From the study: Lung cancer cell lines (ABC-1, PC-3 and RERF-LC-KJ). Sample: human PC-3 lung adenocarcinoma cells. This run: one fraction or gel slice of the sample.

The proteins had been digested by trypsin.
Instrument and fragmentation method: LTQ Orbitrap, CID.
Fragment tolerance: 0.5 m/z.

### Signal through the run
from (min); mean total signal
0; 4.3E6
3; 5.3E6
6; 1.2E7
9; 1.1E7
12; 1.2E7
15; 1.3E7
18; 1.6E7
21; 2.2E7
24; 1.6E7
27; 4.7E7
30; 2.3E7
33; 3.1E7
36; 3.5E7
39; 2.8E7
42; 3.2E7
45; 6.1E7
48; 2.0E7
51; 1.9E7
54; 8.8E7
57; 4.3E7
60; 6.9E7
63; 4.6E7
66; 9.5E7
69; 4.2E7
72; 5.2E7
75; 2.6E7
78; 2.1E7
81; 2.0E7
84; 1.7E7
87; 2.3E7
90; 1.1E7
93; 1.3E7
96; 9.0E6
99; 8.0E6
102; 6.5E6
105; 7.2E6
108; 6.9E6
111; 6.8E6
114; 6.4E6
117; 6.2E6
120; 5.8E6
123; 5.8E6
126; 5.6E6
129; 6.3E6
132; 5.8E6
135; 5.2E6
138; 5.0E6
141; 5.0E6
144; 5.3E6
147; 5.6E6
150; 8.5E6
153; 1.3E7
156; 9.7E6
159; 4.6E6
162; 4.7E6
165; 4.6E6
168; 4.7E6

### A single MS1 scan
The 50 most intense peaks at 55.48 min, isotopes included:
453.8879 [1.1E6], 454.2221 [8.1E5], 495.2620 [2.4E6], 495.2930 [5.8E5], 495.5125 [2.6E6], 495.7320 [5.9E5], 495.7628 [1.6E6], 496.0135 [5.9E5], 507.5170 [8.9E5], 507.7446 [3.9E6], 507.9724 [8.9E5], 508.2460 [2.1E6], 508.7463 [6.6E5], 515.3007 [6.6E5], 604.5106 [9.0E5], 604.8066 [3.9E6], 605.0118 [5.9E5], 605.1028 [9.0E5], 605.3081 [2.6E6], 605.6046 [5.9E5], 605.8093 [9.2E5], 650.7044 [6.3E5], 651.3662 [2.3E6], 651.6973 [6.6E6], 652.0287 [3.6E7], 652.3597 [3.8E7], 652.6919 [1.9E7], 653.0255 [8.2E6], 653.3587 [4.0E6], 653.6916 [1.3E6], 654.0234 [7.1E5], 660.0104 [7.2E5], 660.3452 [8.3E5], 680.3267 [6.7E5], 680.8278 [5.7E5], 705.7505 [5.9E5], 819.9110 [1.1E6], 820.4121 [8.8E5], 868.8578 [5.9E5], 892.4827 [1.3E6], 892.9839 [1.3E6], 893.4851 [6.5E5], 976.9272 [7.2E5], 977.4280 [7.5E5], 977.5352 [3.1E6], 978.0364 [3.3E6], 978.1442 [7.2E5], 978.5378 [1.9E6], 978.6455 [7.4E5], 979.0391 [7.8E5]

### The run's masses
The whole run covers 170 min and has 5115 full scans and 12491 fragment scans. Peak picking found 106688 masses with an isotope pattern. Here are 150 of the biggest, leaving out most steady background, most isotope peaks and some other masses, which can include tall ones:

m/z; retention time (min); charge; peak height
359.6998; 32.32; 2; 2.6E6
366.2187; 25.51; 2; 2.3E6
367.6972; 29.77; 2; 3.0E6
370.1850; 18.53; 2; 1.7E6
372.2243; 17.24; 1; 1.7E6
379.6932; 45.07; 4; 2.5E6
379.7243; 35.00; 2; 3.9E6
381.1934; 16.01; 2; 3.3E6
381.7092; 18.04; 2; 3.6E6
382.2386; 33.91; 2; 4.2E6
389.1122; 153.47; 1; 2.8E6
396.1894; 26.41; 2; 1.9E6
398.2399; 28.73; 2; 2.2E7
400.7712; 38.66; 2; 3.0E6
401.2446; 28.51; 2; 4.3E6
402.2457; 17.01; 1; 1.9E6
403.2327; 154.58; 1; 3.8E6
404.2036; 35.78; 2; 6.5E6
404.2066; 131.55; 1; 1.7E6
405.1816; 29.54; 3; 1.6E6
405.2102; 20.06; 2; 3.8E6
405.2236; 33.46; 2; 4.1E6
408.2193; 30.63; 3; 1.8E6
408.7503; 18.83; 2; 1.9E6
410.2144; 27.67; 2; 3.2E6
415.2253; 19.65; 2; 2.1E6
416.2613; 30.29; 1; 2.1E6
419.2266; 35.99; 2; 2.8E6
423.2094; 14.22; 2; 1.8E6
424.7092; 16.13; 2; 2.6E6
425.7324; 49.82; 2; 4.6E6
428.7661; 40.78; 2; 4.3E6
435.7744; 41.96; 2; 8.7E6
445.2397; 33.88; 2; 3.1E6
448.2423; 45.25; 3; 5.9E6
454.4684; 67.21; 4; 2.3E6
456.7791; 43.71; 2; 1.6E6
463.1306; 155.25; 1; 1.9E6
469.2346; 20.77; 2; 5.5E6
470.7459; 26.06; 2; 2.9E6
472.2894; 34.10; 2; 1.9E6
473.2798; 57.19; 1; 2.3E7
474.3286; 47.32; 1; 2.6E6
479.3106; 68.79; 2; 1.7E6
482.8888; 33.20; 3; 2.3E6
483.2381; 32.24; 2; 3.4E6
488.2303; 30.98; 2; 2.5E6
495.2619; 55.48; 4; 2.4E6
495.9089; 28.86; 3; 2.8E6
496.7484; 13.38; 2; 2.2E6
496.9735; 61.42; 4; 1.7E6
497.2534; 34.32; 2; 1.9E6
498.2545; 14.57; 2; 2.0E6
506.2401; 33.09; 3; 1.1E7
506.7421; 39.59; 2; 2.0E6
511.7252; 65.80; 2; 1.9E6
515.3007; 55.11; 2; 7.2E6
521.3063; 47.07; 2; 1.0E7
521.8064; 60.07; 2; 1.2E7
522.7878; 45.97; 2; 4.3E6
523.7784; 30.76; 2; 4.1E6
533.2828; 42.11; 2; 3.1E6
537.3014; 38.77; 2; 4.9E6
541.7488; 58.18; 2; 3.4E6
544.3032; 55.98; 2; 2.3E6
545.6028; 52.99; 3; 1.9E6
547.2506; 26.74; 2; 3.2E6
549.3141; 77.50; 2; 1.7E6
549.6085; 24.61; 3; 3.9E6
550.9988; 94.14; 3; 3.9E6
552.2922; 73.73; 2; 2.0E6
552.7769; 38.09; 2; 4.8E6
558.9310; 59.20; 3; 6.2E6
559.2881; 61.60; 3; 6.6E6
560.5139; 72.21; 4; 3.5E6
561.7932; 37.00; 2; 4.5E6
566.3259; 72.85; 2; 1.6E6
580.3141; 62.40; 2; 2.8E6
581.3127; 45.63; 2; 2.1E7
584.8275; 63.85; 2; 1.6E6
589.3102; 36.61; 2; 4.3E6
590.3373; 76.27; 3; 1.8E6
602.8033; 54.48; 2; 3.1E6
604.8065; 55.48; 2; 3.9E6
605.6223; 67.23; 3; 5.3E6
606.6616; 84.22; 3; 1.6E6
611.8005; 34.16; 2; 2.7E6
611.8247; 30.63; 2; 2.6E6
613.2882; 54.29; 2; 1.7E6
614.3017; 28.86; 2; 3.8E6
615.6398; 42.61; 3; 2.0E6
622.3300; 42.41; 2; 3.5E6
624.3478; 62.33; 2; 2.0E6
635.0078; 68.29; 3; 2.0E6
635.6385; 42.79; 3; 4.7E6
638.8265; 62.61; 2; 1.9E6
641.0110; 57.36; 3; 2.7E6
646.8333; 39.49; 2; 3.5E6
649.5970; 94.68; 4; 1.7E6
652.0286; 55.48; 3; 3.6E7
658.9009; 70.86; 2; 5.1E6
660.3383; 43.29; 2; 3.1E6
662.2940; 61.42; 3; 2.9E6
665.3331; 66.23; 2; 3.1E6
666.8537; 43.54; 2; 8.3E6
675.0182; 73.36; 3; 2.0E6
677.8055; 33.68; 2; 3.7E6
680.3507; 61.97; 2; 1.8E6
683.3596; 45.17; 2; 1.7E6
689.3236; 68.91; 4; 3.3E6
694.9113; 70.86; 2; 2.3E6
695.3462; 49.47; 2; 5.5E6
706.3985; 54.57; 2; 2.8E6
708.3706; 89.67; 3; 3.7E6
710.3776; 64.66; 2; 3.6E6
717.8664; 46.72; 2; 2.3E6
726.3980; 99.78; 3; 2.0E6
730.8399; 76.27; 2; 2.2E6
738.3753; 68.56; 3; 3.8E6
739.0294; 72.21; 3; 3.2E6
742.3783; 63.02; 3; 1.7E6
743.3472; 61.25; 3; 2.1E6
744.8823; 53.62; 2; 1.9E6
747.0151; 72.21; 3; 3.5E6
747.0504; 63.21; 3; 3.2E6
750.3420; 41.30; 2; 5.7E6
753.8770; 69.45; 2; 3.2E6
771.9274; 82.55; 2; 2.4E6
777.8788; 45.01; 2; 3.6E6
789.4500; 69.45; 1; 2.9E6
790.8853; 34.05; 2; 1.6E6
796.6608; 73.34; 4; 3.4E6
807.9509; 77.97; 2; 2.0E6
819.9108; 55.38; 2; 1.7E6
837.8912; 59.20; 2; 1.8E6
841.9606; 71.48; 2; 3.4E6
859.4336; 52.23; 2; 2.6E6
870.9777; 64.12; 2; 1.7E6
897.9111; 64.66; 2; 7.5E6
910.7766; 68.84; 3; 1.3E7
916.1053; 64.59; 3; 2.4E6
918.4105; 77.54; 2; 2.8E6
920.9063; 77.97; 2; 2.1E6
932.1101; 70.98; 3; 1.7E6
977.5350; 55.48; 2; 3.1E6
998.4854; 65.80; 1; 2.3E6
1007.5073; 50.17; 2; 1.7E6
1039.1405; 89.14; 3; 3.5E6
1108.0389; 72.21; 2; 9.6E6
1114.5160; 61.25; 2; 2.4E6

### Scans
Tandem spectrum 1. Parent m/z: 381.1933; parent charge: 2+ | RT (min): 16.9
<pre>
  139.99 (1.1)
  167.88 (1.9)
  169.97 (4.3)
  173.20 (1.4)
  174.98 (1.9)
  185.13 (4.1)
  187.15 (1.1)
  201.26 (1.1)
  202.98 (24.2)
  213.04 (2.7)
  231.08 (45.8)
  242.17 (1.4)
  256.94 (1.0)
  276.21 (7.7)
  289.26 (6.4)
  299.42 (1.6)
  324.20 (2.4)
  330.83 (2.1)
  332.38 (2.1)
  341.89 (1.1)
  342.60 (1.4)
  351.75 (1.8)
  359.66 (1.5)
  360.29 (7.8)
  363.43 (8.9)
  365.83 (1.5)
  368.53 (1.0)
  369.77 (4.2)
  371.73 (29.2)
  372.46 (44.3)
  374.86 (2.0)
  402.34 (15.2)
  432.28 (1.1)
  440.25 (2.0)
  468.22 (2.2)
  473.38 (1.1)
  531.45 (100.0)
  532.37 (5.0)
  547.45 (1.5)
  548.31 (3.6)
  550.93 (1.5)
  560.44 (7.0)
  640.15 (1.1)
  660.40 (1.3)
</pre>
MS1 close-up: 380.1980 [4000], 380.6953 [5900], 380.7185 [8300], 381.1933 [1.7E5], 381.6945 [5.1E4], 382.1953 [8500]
Call: TEEAVGR
Match confidence: 0.95
Protein: Serine/threonine-protein phosphatase 6 regulatory subunit 2 (PPP6R2, O75170)
Peak labels: y5 at 531.45 | b2 at 231.08 | prec-H2O^2 at 372.46 | a2 at 202.98 | y4 at 402.34 | b3 at 360.29 | y5+i at 532.37 | b2-H2O at 213.04 | y6^2 at 330.83 | a3 at 332.38

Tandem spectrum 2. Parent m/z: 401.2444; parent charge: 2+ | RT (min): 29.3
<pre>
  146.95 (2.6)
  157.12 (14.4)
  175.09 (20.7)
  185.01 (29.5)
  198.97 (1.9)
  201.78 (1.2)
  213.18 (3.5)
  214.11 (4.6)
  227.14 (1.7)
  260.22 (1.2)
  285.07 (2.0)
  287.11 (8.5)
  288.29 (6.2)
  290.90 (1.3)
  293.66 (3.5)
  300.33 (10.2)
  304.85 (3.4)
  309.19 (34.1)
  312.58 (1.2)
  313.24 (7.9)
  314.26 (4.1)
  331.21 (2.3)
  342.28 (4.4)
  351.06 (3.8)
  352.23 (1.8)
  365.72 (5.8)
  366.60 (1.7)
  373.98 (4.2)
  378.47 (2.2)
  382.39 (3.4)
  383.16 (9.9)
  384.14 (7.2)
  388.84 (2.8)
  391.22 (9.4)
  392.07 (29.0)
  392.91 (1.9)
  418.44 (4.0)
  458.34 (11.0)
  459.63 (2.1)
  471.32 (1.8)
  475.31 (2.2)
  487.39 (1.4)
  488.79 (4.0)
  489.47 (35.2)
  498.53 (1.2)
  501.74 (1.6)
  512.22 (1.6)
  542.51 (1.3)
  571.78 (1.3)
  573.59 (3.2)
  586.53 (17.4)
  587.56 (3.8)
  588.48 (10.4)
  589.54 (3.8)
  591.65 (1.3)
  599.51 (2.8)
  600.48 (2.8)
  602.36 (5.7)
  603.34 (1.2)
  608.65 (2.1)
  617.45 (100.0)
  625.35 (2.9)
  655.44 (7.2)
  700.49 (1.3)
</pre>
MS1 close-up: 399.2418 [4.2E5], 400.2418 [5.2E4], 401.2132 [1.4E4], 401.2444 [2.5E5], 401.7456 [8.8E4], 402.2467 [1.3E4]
Call: ALQASALK
Match confidence: 0.99
Protein: Fructose-bisphosphate aldolase A (ALDOA, P04075)
Peak labels: y6 at 617.45 | y5 at 489.47 | y6^2 at 309.19 | b2 at 185.01 | prec-H2O^2 at 392.07 | a2 at 157.12 | y6-H2O^2 at 300.33 | b7 at 655.44 | y4 at 418.44 | y6-NH3 at 600.48 | y6-H2O at 599.51 | y3 at 331.21

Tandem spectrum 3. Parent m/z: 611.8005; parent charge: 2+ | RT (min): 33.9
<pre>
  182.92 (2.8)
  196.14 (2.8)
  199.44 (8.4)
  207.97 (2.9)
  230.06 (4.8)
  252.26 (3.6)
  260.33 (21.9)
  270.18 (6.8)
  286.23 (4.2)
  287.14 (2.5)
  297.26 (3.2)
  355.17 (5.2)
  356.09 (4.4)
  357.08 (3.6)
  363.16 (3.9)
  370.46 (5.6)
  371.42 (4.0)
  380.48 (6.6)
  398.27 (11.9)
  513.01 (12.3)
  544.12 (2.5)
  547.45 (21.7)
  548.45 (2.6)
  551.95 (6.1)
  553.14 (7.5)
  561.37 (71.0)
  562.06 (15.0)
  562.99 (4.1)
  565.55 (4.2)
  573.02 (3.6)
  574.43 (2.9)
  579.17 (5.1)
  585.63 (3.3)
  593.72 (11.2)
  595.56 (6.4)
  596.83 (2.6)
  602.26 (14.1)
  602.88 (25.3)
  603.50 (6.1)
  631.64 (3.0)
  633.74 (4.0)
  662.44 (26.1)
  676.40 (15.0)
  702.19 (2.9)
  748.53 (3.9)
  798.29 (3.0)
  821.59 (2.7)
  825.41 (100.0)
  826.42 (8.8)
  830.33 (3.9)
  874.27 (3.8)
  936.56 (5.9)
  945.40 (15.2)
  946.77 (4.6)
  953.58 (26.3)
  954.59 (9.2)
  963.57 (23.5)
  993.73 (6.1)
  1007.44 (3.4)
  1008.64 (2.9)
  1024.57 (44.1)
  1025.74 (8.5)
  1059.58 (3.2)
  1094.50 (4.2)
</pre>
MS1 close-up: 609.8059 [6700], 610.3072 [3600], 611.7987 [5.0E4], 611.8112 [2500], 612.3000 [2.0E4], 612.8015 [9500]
Call: TPAQYDASELK
Match confidence: 0.99
Protein: Annexin A2 (ANXA2, P07355) (or a close relative)
Peak labels: y7 at 825.41 | b5 at 561.37 | y9 at 1024.57 | y8 at 953.58 | y6 at 662.44 | prec-H2O^2 at 602.88 | b9 at 963.57 | y2 at 260.33 | y5 at 547.45 | b9-H2O at 945.40 | b6 at 676.40 | y9^2 at 513.01 | b4 at 398.27 | y8+i at 954.59 | y7+i at 826.42 | y9+i at 1025.74 | b3 at 270.18 | y8-NH3 at 936.56 | b3-H2O at 252.26 | b10-NH3 at 1059.58 | y5+i at 548.45

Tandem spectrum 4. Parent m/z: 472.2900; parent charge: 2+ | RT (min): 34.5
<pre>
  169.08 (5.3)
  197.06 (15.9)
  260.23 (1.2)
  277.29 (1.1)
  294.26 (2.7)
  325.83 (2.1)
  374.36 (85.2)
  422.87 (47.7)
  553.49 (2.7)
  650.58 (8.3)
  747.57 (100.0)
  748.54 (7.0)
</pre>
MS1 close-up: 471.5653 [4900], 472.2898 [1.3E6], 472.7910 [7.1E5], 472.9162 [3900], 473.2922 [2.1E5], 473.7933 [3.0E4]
Call: VPPPPPIAR
Match confidence: 0.99
Protein: Heterogeneous nuclear ribonucleoproteins C1/C2 (HNRNPC, P07910)
Peak labels: y7 at 747.57 | y7^2 at 374.36 | y8^2 at 422.87 | b2 at 197.06 | y6 at 650.58 | y7+i at 748.54 | y5 at 553.49 | b3 at 294.26 | y6^2 at 325.83

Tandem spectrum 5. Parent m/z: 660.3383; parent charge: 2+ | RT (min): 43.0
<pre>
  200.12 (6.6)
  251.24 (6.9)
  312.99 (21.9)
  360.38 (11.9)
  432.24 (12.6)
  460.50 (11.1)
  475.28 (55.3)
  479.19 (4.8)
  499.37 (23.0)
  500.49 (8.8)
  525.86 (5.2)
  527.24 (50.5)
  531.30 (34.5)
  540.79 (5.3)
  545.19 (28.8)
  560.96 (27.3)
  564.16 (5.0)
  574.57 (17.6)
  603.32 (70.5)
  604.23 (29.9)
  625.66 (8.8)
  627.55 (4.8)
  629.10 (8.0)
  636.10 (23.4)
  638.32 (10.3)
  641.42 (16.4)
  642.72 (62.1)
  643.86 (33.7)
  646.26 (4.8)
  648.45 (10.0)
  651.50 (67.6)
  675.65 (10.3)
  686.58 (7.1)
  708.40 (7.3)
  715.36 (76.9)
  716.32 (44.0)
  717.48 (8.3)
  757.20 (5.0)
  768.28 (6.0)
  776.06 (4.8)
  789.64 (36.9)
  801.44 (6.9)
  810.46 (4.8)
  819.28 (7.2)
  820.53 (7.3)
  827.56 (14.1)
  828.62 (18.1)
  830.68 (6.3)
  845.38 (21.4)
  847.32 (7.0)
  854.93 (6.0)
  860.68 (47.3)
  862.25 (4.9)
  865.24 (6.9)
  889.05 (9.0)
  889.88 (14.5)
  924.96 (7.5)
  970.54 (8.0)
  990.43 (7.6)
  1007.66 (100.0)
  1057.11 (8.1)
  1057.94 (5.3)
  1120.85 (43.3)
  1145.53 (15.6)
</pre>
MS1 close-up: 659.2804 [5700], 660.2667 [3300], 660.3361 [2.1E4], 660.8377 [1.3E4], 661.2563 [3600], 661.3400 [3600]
Call: AQIFANTVDNAR
Match confidence: 0.99
Protein: Keratin, type I cytoskeletal 18 (KRT18, P05783) (or a close relative)
Peak labels: y9 at 1007.66 | prec-H2O^2 at 651.50 | y4 at 475.28 | y8 at 860.68 | y10 at 1120.85 | y7 at 789.64 | b5 at 531.30 | y10^2 at 560.96 | b8 at 845.38 | b8-NH3 at 828.62 | y5 at 574.57 | b11 at 1145.53 | b8-H2O at 827.56 | a4 at 432.24 | y3 at 360.38 | b4 at 460.50 | y6 at 675.65 | y9-NH3 at 990.43 | b2 at 200.12 | b6-H2O at 627.55

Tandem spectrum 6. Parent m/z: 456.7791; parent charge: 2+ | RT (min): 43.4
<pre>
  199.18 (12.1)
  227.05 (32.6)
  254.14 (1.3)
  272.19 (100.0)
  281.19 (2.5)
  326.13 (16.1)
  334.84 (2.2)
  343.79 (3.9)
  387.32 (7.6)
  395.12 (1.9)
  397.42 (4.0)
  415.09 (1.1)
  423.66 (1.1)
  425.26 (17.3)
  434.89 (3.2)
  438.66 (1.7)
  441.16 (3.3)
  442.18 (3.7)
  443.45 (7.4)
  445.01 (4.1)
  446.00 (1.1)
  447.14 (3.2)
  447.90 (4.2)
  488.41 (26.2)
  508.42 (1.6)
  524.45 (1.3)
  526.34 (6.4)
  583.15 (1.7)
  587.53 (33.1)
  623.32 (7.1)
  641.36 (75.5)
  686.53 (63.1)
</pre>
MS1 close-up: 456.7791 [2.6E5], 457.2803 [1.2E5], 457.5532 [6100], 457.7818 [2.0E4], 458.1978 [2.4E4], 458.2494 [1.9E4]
Call: LLVVTDPR
Match confidence: 0.99
Protein: Small ribosomal subunit protein uS2 (RPSA, P08865) (or a close relative)
Peak labels: y2 at 272.19 | b6 at 641.36 | y6 at 686.53 | y5 at 587.53 | b2 at 227.05 | y4 at 488.41 | b4 at 425.26 | b3 at 326.13 | a2 at 199.18 | y3 at 387.32 | b6-H2O at 623.32 | b5 at 526.34 | prec-H2O^2 at 447.90 | y6^2 at 343.79

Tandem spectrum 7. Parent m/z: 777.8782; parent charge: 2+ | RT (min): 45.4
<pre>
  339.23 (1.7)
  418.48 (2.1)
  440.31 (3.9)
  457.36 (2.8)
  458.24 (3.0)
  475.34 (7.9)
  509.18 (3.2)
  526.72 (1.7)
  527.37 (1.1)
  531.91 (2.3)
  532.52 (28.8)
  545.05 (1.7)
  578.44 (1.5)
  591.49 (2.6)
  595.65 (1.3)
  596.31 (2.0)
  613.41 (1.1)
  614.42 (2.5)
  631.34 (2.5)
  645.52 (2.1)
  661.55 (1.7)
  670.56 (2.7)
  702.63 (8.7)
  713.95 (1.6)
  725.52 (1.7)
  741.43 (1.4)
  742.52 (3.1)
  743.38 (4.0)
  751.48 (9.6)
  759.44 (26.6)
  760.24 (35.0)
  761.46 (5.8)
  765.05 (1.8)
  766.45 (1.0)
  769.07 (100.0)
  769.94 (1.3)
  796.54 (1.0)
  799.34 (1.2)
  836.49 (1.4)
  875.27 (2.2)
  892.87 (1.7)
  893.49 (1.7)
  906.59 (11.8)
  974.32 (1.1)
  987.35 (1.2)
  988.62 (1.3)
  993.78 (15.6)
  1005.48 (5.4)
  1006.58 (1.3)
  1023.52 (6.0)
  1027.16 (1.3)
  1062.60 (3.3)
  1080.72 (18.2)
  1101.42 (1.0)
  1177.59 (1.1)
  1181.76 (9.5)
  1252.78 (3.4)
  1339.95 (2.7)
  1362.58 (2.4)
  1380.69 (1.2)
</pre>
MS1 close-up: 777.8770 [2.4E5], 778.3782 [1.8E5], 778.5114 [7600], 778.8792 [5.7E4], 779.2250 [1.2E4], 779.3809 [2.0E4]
Call: QSSATSSFGGLGGGSVR
Match confidence: 0.99
Protein: Keratin, type I cytoskeletal 19 (KRT19, P08727) (or a close relative)
Peak labels: prec-H2O^2 at 769.07 | y6 at 532.52 | y9 at 759.44 | y12 or b12 at 1080.72 | y11 at 993.78 | y10 at 906.59 | y13 at 1181.76 | y8 at 702.63 | b11 at 1023.52 | b11-H2O at 1005.48 | y14 at 1252.78 | y9-NH3 at 742.52 | y15^2 at 670.56 | y15 at 1339.95 | y13^2 at 591.49 | b7-H2O at 631.34 | y7 at 645.52 | y4 at 418.48

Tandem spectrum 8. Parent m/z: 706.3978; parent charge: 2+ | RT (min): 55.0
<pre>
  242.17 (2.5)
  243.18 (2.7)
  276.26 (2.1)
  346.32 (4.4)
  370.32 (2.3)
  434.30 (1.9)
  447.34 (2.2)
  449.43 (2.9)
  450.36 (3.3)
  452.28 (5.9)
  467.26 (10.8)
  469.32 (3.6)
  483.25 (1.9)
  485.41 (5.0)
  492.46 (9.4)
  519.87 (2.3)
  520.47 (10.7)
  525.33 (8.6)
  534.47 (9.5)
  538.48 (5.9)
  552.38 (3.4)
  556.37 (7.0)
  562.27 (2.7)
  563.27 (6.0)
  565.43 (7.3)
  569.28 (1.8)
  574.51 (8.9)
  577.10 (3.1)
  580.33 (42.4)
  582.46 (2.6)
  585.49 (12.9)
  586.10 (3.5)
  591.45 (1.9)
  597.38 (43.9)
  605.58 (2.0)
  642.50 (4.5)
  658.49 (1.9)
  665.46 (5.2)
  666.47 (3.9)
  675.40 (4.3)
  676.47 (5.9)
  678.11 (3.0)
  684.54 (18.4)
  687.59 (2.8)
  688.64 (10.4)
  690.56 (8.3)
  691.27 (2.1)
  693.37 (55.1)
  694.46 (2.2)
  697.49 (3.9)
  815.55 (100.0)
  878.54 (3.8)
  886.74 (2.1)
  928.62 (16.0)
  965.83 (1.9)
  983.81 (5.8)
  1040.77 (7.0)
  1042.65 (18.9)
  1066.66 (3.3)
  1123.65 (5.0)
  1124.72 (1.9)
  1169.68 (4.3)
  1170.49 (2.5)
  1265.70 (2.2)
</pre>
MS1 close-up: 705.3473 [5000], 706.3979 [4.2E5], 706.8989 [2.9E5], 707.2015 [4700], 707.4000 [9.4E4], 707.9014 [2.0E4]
Call: GALQNIIPASTGAAK
Match confidence: 0.99
Protein: Glyceraldehyde-3-phosphate dehydrogenase (GAPDH, P04406)
Peak labels: y9 at 815.55 | b7-NH3 at 693.37 | b6 at 597.38 | b6-NH3 at 580.33 | y11 at 1042.65 | y10 at 928.62 | b5-NH3 at 467.26 | y6 at 534.47 | b12 at 1123.65 | y13^2 at 642.50 | y4 at 346.32 | prec-H2O^2 at 697.49 | b9 at 878.54 | b11 at 1066.66 | y14^2 at 678.11 | b3 at 242.17 | b4 at 370.32 | y5 at 447.34 | b14 at 1265.70 | b7-NH3+i at 694.46 | b12+i at 1124.72

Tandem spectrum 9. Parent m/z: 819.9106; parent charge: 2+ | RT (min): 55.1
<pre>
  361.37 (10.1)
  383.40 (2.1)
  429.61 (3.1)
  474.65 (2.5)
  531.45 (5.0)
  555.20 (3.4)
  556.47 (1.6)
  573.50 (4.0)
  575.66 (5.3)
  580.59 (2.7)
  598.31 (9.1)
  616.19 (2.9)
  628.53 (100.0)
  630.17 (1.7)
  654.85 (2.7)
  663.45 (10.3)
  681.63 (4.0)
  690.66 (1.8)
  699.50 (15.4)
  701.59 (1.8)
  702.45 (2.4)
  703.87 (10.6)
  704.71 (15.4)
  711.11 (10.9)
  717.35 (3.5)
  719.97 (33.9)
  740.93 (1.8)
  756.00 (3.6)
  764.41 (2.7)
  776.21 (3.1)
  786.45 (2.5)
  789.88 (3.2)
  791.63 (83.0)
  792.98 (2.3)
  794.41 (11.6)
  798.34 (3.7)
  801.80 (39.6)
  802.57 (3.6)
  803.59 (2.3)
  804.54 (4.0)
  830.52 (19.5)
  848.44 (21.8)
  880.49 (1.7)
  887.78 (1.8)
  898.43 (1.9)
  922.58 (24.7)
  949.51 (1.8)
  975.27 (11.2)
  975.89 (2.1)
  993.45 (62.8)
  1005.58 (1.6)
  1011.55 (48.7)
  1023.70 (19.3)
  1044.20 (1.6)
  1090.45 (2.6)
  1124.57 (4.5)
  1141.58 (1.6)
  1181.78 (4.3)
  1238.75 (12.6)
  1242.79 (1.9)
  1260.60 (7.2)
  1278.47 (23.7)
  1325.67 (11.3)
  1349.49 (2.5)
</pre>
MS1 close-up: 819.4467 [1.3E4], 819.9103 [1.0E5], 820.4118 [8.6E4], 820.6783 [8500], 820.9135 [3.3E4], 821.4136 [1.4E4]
Call: TVLSGGTTMYPGIADR
Match confidence: 0.99
Protein: Actin, cytoplasmic 1 (ACTB, P60709) (or a close relative)
Peak labels: y6 at 628.53 | y7 at 791.63 | b10 at 1011.55 | y14^2 at 719.97 | y8 at 922.58 | b9 at 848.44 | b9-H2O at 830.52 | y9 at 1023.70 | b8-H2O at 699.50 | y12 at 1238.75 | y13 at 1325.67 | y14-H2O^2 at 711.11 | y13^2 at 663.45 | y3 at 361.37 | b7-H2O at 598.31 | y5 at 531.45 | y10 at 1124.57 | y11 at 1181.78 | b8 at 717.35 | y4 at 474.65 | b4-H2O at 383.40

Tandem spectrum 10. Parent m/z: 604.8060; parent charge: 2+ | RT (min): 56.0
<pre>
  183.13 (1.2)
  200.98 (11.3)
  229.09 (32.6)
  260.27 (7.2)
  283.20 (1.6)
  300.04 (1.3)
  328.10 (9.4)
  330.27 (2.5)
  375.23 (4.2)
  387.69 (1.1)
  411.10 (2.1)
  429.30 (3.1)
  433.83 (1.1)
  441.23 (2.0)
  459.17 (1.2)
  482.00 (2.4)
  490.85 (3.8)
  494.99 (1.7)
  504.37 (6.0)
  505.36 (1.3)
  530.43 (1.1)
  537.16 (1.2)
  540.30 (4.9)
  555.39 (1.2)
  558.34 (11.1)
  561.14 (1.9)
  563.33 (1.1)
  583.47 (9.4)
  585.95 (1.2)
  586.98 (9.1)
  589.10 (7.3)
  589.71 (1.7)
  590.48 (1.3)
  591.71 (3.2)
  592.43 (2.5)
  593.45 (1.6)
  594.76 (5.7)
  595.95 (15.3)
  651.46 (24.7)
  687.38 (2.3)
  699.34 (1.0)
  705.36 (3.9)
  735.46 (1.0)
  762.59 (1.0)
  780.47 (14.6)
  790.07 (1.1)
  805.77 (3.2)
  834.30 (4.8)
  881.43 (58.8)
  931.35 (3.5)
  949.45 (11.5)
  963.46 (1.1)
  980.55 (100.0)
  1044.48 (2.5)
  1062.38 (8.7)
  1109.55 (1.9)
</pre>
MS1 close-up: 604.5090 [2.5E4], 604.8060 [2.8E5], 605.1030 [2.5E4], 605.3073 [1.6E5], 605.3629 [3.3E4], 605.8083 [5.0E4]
Call: VEVTEFEDIK
Match confidence: 0.99
Protein: Protein SET (SET, Q01105) (or a close relative)
Peak labels: y8 at 980.55 | y7 at 881.43 | b2 at 229.09 | y5 at 651.46 | prec-H2O^2 at 595.95 | y6 at 780.47 | b8 at 949.45 | b5 at 558.34 | b3 at 328.10 | b9 at 1062.38 | y2 at 260.27 | y4 at 504.37 | b5-H2O at 540.30 | b7 at 834.30 | y3 at 375.23 | b6 at 705.36 | y8^2 at 490.85 | b8-H2O at 931.35 | b4 at 429.30 | b9-H2O at 1044.48 | b6-H2O at 687.38 | b4-H2O at 411.10 | y4+i at 505.36

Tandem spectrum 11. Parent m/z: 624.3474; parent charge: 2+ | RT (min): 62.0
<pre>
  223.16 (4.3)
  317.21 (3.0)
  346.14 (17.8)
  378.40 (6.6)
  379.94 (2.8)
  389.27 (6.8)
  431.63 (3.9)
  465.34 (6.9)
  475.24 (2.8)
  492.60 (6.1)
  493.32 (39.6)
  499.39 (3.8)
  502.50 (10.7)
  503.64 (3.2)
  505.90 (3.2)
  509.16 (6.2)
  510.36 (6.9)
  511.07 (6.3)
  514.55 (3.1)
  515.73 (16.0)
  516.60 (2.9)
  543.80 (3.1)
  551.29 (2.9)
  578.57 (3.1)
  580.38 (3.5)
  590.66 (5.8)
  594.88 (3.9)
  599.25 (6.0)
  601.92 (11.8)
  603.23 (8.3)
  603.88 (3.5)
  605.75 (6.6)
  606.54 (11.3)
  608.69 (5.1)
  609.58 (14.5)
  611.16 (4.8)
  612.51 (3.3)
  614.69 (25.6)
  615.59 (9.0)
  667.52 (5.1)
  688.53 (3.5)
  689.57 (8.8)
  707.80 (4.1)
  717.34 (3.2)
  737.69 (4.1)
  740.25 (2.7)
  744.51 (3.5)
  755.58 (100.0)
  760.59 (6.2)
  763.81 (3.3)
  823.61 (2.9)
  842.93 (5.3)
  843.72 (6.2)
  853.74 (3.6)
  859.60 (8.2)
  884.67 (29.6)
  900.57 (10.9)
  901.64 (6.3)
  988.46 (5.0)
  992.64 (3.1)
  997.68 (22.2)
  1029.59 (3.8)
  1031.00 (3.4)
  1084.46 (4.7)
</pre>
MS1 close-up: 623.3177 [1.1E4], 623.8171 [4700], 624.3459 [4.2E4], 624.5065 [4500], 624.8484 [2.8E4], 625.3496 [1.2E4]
Call: YSLEPVAVELK
Match confidence: 0.99
Protein: Phosphoglycerate kinase 1 (PGK1, P00558)
Peak labels: y7 at 755.58 | b4 at 493.32 | y8 at 884.67 | y9 at 997.68 | b3-H2O at 346.14 | b6 at 689.57 | b8 at 859.60 | a4 at 465.34 | y3 at 389.27 | b7 at 760.59 | a2 at 223.16 | y9^2 at 499.39 | b4-H2O at 475.24

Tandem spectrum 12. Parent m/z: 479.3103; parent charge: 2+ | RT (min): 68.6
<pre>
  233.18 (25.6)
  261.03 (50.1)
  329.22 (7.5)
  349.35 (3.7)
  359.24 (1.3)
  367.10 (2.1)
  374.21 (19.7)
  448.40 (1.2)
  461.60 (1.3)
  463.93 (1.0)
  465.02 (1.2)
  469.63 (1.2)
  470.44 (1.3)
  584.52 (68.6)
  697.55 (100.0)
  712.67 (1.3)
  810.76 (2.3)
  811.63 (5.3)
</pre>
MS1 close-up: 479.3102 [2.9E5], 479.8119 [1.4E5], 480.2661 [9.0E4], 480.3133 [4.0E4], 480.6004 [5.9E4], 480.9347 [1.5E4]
Call: FIIPQIVK
Match confidence: 0.99
Protein: L-lactate dehydrogenase B chain (LDHB, P07195)
Peak labels: y6 at 697.55 | y5 at 584.52 | b2 at 261.03 | a2 at 233.18 | b3 at 374.21 | b7 at 811.63 | y6^2 at 349.35 | y7 at 810.76

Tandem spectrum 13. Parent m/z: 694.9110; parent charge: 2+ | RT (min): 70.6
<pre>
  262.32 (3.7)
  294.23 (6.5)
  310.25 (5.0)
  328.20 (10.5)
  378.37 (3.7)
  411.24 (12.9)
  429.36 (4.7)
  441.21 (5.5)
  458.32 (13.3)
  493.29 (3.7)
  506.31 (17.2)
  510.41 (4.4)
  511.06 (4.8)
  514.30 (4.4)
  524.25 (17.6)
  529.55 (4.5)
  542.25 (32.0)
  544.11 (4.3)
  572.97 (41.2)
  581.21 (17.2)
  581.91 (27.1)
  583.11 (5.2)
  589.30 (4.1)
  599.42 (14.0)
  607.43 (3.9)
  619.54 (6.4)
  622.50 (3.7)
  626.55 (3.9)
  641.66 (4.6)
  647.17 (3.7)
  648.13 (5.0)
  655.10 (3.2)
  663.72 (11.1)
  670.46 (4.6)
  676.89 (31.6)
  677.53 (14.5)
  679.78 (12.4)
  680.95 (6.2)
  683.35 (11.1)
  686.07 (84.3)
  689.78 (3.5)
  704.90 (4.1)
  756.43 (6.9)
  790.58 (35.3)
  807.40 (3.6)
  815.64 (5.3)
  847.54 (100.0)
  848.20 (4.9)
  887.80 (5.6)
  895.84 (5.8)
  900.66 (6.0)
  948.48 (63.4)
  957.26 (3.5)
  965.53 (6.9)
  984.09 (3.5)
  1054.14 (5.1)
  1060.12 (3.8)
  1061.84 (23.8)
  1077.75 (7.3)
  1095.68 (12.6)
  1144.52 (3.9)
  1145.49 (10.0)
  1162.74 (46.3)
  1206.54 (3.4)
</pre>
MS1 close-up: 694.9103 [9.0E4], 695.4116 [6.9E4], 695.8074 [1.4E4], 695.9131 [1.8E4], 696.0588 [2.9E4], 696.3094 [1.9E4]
Call: IITLTGPTNAIFK
Match confidence: 0.99
Protein: Poly(rC)-binding protein 1 (PCBP1, Q15365)
Peak labels: y8 at 847.54 | prec-H2O^2 at 686.07 | y9 at 948.48 | y11 at 1162.74 | y11-H2O^2 at 572.97 | y7 at 790.58 | b5 at 542.25 | y11^2 at 581.91 | y10 at 1061.84 | b5-H2O at 524.25 | b6 at 599.42 | b11 at 1095.68 | b3 at 328.20 | b11-H2O at 1077.75 | b10-NH3 at 965.53 | y2 at 294.23 | b4 at 441.21 | b3-H2O at 310.25 | a5 at 514.30

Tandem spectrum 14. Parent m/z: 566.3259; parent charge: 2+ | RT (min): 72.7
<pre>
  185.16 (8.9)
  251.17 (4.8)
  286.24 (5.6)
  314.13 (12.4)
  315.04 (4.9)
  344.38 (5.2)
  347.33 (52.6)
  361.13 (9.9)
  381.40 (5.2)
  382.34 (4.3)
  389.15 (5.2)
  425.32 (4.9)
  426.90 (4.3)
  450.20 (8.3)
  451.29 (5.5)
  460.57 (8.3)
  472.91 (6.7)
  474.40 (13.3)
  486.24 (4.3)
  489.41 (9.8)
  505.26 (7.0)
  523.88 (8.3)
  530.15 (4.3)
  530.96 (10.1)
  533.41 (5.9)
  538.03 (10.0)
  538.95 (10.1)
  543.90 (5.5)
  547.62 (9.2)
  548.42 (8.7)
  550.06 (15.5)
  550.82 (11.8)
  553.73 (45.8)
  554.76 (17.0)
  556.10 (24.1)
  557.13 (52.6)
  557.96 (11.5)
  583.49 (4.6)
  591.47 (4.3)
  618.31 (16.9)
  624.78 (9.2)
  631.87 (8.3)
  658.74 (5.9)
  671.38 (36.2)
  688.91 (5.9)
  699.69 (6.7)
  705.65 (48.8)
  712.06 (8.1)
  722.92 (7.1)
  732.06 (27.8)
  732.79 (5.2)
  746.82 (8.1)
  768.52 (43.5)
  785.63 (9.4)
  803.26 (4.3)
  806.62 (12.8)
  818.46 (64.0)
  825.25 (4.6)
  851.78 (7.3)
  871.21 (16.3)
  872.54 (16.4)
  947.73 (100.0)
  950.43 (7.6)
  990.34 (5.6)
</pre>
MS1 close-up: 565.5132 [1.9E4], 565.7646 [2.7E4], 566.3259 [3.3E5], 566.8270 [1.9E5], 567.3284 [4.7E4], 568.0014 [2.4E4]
Call: ALELNMLSLK
Match confidence: 0.99
Protein: Phosphoserine aminotransferase (PSAT1, Q9Y617)
Peak labels: y8 at 947.73 | y7 at 818.46 | y3 at 347.33 | prec-H2O^2 at 557.13 | y6 at 705.65 | b7-NH3 at 768.52 | b8 at 872.54 | y8^2 at 474.40 | b3 at 314.13 | y9^2 at 530.96 | b7 at 785.63 | b2 at 185.16 | y4 at 460.57 | a3 at 286.24 | y5 at 591.47

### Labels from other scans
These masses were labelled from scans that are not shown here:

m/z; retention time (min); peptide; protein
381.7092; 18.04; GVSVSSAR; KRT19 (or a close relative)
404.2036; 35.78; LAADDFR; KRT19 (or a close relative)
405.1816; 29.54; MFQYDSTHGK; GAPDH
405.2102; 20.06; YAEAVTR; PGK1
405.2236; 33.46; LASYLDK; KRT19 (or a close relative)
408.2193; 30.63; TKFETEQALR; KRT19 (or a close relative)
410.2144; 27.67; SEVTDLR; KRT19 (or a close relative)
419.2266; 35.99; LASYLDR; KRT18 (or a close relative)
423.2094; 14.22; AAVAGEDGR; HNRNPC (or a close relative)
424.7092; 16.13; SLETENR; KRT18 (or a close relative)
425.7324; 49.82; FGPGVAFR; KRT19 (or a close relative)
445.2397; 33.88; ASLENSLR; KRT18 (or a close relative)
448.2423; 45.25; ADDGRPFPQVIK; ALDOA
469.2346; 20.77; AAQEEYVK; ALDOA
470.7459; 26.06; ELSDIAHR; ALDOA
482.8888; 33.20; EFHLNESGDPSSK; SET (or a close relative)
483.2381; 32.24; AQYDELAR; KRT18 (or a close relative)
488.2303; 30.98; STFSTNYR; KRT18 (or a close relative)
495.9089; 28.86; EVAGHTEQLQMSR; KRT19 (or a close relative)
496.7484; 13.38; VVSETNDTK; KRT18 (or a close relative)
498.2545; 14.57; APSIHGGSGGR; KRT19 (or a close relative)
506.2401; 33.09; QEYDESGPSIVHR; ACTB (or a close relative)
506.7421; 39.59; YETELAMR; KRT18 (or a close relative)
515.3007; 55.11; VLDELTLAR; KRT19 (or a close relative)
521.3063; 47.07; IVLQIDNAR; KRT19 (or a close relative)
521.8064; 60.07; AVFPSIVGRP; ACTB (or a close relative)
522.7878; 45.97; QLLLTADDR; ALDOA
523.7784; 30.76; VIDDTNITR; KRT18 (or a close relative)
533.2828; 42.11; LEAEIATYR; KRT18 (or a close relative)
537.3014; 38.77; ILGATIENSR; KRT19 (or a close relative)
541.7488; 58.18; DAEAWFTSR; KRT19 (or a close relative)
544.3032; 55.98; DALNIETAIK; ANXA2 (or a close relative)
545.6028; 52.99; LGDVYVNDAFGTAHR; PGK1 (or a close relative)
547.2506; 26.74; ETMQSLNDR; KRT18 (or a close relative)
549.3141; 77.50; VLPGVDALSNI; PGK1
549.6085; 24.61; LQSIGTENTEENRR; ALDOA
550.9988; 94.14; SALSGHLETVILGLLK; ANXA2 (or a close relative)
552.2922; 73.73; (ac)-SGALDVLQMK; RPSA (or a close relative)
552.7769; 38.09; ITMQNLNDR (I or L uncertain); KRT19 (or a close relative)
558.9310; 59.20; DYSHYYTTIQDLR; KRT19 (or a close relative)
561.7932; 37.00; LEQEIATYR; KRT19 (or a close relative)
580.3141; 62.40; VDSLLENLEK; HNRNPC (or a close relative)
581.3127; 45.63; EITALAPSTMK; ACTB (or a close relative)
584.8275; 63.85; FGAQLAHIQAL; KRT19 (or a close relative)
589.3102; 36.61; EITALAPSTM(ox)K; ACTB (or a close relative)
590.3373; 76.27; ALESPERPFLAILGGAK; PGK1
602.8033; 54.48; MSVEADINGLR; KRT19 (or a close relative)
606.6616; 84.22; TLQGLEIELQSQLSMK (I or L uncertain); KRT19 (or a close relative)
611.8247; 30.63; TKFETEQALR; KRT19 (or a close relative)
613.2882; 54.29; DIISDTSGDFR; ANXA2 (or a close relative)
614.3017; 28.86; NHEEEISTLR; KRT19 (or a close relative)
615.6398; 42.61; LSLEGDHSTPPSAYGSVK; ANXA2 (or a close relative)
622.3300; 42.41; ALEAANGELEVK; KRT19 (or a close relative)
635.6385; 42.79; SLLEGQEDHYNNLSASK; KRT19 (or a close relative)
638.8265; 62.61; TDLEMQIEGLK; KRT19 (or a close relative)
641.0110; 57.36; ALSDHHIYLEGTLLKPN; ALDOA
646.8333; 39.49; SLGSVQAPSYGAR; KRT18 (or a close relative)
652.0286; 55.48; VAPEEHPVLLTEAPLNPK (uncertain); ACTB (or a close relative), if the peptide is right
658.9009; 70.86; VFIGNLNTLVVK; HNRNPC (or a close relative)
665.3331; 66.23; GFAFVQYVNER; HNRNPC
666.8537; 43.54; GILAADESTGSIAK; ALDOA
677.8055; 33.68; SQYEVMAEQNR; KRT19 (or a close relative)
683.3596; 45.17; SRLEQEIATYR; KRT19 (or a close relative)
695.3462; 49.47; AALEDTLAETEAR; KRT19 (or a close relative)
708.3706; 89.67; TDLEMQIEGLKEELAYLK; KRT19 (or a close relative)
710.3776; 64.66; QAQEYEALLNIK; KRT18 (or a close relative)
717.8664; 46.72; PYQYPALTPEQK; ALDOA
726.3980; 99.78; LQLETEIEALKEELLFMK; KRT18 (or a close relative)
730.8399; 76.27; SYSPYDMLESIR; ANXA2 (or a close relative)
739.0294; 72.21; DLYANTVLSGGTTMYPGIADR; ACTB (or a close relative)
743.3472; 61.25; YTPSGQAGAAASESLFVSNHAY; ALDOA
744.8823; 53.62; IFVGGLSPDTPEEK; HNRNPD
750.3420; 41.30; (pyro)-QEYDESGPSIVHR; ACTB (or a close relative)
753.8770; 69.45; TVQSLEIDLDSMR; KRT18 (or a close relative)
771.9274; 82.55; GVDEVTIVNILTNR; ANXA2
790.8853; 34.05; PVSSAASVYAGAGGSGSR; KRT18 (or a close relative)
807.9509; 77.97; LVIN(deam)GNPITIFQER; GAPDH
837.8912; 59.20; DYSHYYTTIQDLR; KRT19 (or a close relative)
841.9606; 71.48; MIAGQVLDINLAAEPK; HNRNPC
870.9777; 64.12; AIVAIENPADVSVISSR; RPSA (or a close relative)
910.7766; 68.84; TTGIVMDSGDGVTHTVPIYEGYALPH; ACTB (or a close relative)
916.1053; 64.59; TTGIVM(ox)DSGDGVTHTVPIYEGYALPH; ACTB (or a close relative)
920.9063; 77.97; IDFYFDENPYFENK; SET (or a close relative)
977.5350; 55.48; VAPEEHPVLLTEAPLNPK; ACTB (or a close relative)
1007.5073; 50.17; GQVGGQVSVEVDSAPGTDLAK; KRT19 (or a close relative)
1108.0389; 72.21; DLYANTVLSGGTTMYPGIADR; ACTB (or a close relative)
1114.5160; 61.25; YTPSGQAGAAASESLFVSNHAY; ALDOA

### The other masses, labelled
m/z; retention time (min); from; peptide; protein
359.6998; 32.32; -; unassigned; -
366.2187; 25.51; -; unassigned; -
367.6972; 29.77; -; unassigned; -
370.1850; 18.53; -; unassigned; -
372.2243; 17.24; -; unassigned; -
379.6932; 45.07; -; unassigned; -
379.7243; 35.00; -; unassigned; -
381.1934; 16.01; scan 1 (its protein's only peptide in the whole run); TEEAVGR; PPP6R2 (rests on one peptide)
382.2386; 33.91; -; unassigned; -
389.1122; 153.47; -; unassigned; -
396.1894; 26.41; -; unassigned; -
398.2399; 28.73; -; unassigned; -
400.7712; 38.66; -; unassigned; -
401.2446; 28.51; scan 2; ALQASALK; ALDOA
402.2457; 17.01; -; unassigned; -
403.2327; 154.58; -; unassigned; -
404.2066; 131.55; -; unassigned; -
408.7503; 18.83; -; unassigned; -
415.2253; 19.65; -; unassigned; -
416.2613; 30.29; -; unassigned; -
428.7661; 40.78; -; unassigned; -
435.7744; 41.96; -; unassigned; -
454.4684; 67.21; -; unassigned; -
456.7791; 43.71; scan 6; LLVVTDPR; RPSA (or a close relative)
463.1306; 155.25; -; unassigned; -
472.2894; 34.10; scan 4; VPPPPPIAR; HNRNPC
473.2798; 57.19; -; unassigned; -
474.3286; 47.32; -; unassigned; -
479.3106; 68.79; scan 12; FIIPQIVK; LDHB
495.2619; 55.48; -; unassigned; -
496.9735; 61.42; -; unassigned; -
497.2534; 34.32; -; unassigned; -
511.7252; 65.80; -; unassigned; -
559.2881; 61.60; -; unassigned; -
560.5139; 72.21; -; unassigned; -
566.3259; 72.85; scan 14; ALELNMLSLK; PSAT1
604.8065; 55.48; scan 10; VEVTEFEDIK; SET (or a close relative)
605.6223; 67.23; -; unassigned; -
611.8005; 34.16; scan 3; TPAQYDASELK; ANXA2 (or a close relative)
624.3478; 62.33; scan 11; YSLEPVAVELK; PGK1
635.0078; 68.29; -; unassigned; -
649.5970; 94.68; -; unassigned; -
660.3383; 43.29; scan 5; AQIFANTVDNAR; KRT18 (or a close relative)
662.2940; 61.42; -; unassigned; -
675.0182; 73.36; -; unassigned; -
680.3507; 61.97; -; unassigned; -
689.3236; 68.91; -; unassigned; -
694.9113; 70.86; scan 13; IITLTGPTNAIFK; PCBP1
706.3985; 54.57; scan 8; GALQNIIPASTGAAK; GAPDH
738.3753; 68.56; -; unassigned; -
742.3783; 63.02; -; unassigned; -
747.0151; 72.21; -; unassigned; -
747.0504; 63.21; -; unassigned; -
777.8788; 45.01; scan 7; QSSATSSFGGLGGGSVR; KRT19 (or a close relative)
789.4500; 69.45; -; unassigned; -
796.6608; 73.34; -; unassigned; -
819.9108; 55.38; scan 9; TVLSGGTTMYPGIADR; ACTB (or a close relative)
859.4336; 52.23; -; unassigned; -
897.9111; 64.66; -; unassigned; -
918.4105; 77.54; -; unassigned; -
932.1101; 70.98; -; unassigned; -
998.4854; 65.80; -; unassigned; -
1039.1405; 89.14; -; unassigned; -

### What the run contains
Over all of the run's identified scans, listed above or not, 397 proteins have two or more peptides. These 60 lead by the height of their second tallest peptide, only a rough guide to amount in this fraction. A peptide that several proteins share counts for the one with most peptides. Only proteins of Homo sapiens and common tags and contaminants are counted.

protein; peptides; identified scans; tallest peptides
Actin, cytoplasmic 1 (ACTB, P60709); 45; 327; 3.6E7 2.7E7 2.4E7
Keratin, type I cytoskeletal 19 (KRT19, P08727); 47; 125; 1.0E7 7.2E6 6.5E6
Fructose-bisphosphate aldolase A (ALDOA, P04075); 31; 82; 8.3E6 6.9E6 5.9E6
Protein SET (SET, Q01105); 16; 30; 4.9E6 3.9E6 2.3E6
Keratin, type I cytoskeletal 18 (KRT18, P05783); 33; 86; 4.1E6 3.6E6 3.5E6
Heterogeneous nuclear ribonucleoproteins C1/C2 (HNRNPC, P07910); 22; 36; 5.1E6 3.4E6 3.1E6
Annexin A2 (ANXA2, P07355); 22; 49; 3.9E6 2.7E6 2.4E6
Trypsin (P00761, Sus scrofa), a common contaminant; 5; 14; 6.5E6 2.5E6 7.6E5
Glyceraldehyde-3-phosphate dehydrogenase (GAPDH, P04406); 19; 42; 2.8E6 2.2E6 2.1E6
Phosphoglycerate kinase 1 (PGK1, P00558); 26; 45; 3.8E6 2.0E6 1.9E6
Small ribosomal subunit protein uS2 (RPSA, P08865); 15; 26; 2.1E6 2.0E6 1.7E6
Isocitrate dehydrogenase [NADP] cytoplasmic (IDH1, O75874); 22; 34; 1.8E6 1.5E6 8.9E5
Heterogeneous nuclear ribonucleoprotein D0 (HNRNPD, Q14103); 10; 16; 1.9E6 1.4E6 1.3E6
Poly(rC)-binding protein 1 (PCBP1, Q15365); 16; 29; 2.3E6 1.3E6 7.2E5
Phosphoserine aminotransferase (PSAT1, Q9Y617); 19; 25; 1.6E6 1.3E6 1.3E6
Heterogeneous nuclear ribonucleoproteins A2/B1 (HNRNPA2B1, P22626); 17; 23; 1.4E6 1.3E6 1.2E6
Isocitrate dehydrogenase [NADP], mitochondrial (IDH2, P48735); 18; 29; 1.3E6 1.1E6 1.0E6
L-lactate dehydrogenase B chain (LDHB, P07195); 13; 19; 1.7E6 1.0E6 8.0E5
L-lactate dehydrogenase A chain (LDHA, P00338); 12; 17; 9.0E5 7.9E5 5.9E5
Reticulocalbin-1 (RCN1, Q15293); 15; 20; 8.2E5 7.8E5 7.4E5
Transaldolase (TALDO1, P37837); 12; 18; 1.4E6 7.6E5 7.5E5
Heterogeneous nuclear ribonucleoprotein A3 (HNRNPA3, P51991); 11; 18; 1.6E6 7.5E5 7.5E5
Annexin A1 (ANXA1, P04083); 12; 17; 8.2E5 7.0E5 6.9E5
Elongation factor 1-alpha 1 (EEF1A1, P68104) (or a close relative); 12; 18; 7.4E5 6.6E5 3.9E5
Farnesyl pyrophosphate synthase (FDPS, P14324); 10; 12; 6.5E5 6.4E5 6.3E5
Aspartate aminotransferase, mitochondrial (GOT2, P00505); 13; 15; 1.0E6 6.1E5 6.0E5
Heterogeneous nuclear ribonucleoprotein A/B (HNRNPAB, Q99729); 8; 11; 1.1E6 6.1E5 6.0E5
Keratin, type II cytoskeletal 8 (KRT8, P05787); 23; 26; 7.1E5 5.8E5 5.1E5
Interleukin enhancer-binding factor 2 (ILF2, Q12905); 13; 18; 8.9E5 5.6E5 5.3E5
Argininosuccinate synthase (ASS1, P00966); 17; 24; 6.5E5 5.5E5 5.3E5
Cytochrome b-c1 complex subunit 2, mitochondrial (UQCRC2, P22695); 16; 23; 5.3E5 5.3E5 3.8E5
Adenosylhomocysteinase (AHCY, P23526); 15; 19; 5.8E5 5.2E5 4.9E5
Nucleophosmin (NPM1, P06748); 7; 11; 8.7E5 5.1E5 3.8E5
Elongation factor Tu, mitochondrial (TUFM, P49411); 19; 25; 6.7E5 5.0E5 4.5E5
RNA-binding motif protein, X chromosome (RBMX, P38159); 15; 18; 6.1E5 4.9E5 4.5E5
Heterogeneous nuclear ribonucleoprotein A1 (HNRNPA1, P09651) (or a close relative); 8; 11; 7.4E5 4.9E5 3.7E5
Erlin-1 (ERLIN1, O75477); 8; 9; 4.9E5 4.8E5 2.8E5
Malate dehydrogenase, cytoplasmic (MDH1, P40925); 10; 10; 6.0E5 4.7E5 3.1E5
Elongation factor 1-delta (EEF1D, P29692); 11; 13; 5.7E5 4.5E5 3.7E5
DnaJ homolog subfamily B member 11 (DNAJB11, Q9UBS4); 8; 11; 4.6E5 4.5E5 2.9E5
Calumenin (CALU, O43852); 15; 21; 4.9E5 4.0E5 4.0E5
Calponin-3 (CNN3, Q15417); 11; 15; 3.8E5 3.6E5 3.2E5
Malate dehydrogenase, mitochondrial (MDH2, P40926); 11; 14; 6.2E5 3.6E5 3.6E5
N-acetylneuraminate-9-phosphate synthase (NANS, Q9NR45); 10; 12; 3.6E5 3.4E5 3.1E5
Large ribosomal subunit protein uL10 (RPLP0, P05388); 10; 12; 3.7E5 3.3E5 2.4E5
Acetyl-CoA acetyltransferase, cytosolic (ACAT2, Q9BWD1); 11; 14; 3.8E5 3.0E5 2.9E5
Citrate synthase, mitochondrial (CS, O75390); 11; 11; 4.2E5 2.9E5 2.5E5
Crk-like protein (CRKL, P46109); 9; 10; 3.8E5 2.9E5 1.7E5
26S proteasome regulatory subunit 10B (PSMC6, P62333); 15; 18; 3.4E5 2.8E5 2.0E5
Mitogen-activated protein kinase 1 (MAPK1, P28482); 14; 16; 4.3E5 2.8E5 2.7E5
Poly(rC)-binding protein 2 (PCBP2, Q15366); 7; 10; 4.9E5 2.8E5 1.3E5
Junctional adhesion molecule A (F11R, Q9Y624); 7; 7; 4.4E5 2.7E5 2.3E5
26S proteasome non-ATPase regulatory subunit 13 (PSMD13, Q9UNM6); 14; 16; 2.9E5 2.6E5 2.4E5
Eukaryotic translation initiation factor 3 subunit G (EIF3G, O75821); 12; 13; 2.9E5 2.6E5 1.5E5
Core histone macro-H2A.1 (MACROH2A1, O75367); 10; 11; 2.9E5 2.6E5 2.4E5
Non-selective voltage-gated ion channel VDAC2 (VDAC2, P45880); 8; 8; 3.3E5 2.6E5 2.2E5
Glutaredoxin-3 (GLRX3, O76003); 7; 7; 2.8E5 2.6E5 2.2E5
Ubiquitin-ribosomal protein eL40 fusion protein (UBA52, P62987) (or a close relative); 2; 2; 2.7E5 2.6E5
Acetyl-CoA acetyltransferase, mitochondrial (ACAT1, P24752); 12; 12; 2.6E5 2.5E5 1.6E5
Activator of 90 kDa heat shock protein ATPase homolog 1 (AHSA1, O95433); 14; 14; 3.1E5 2.4E5 1.9E5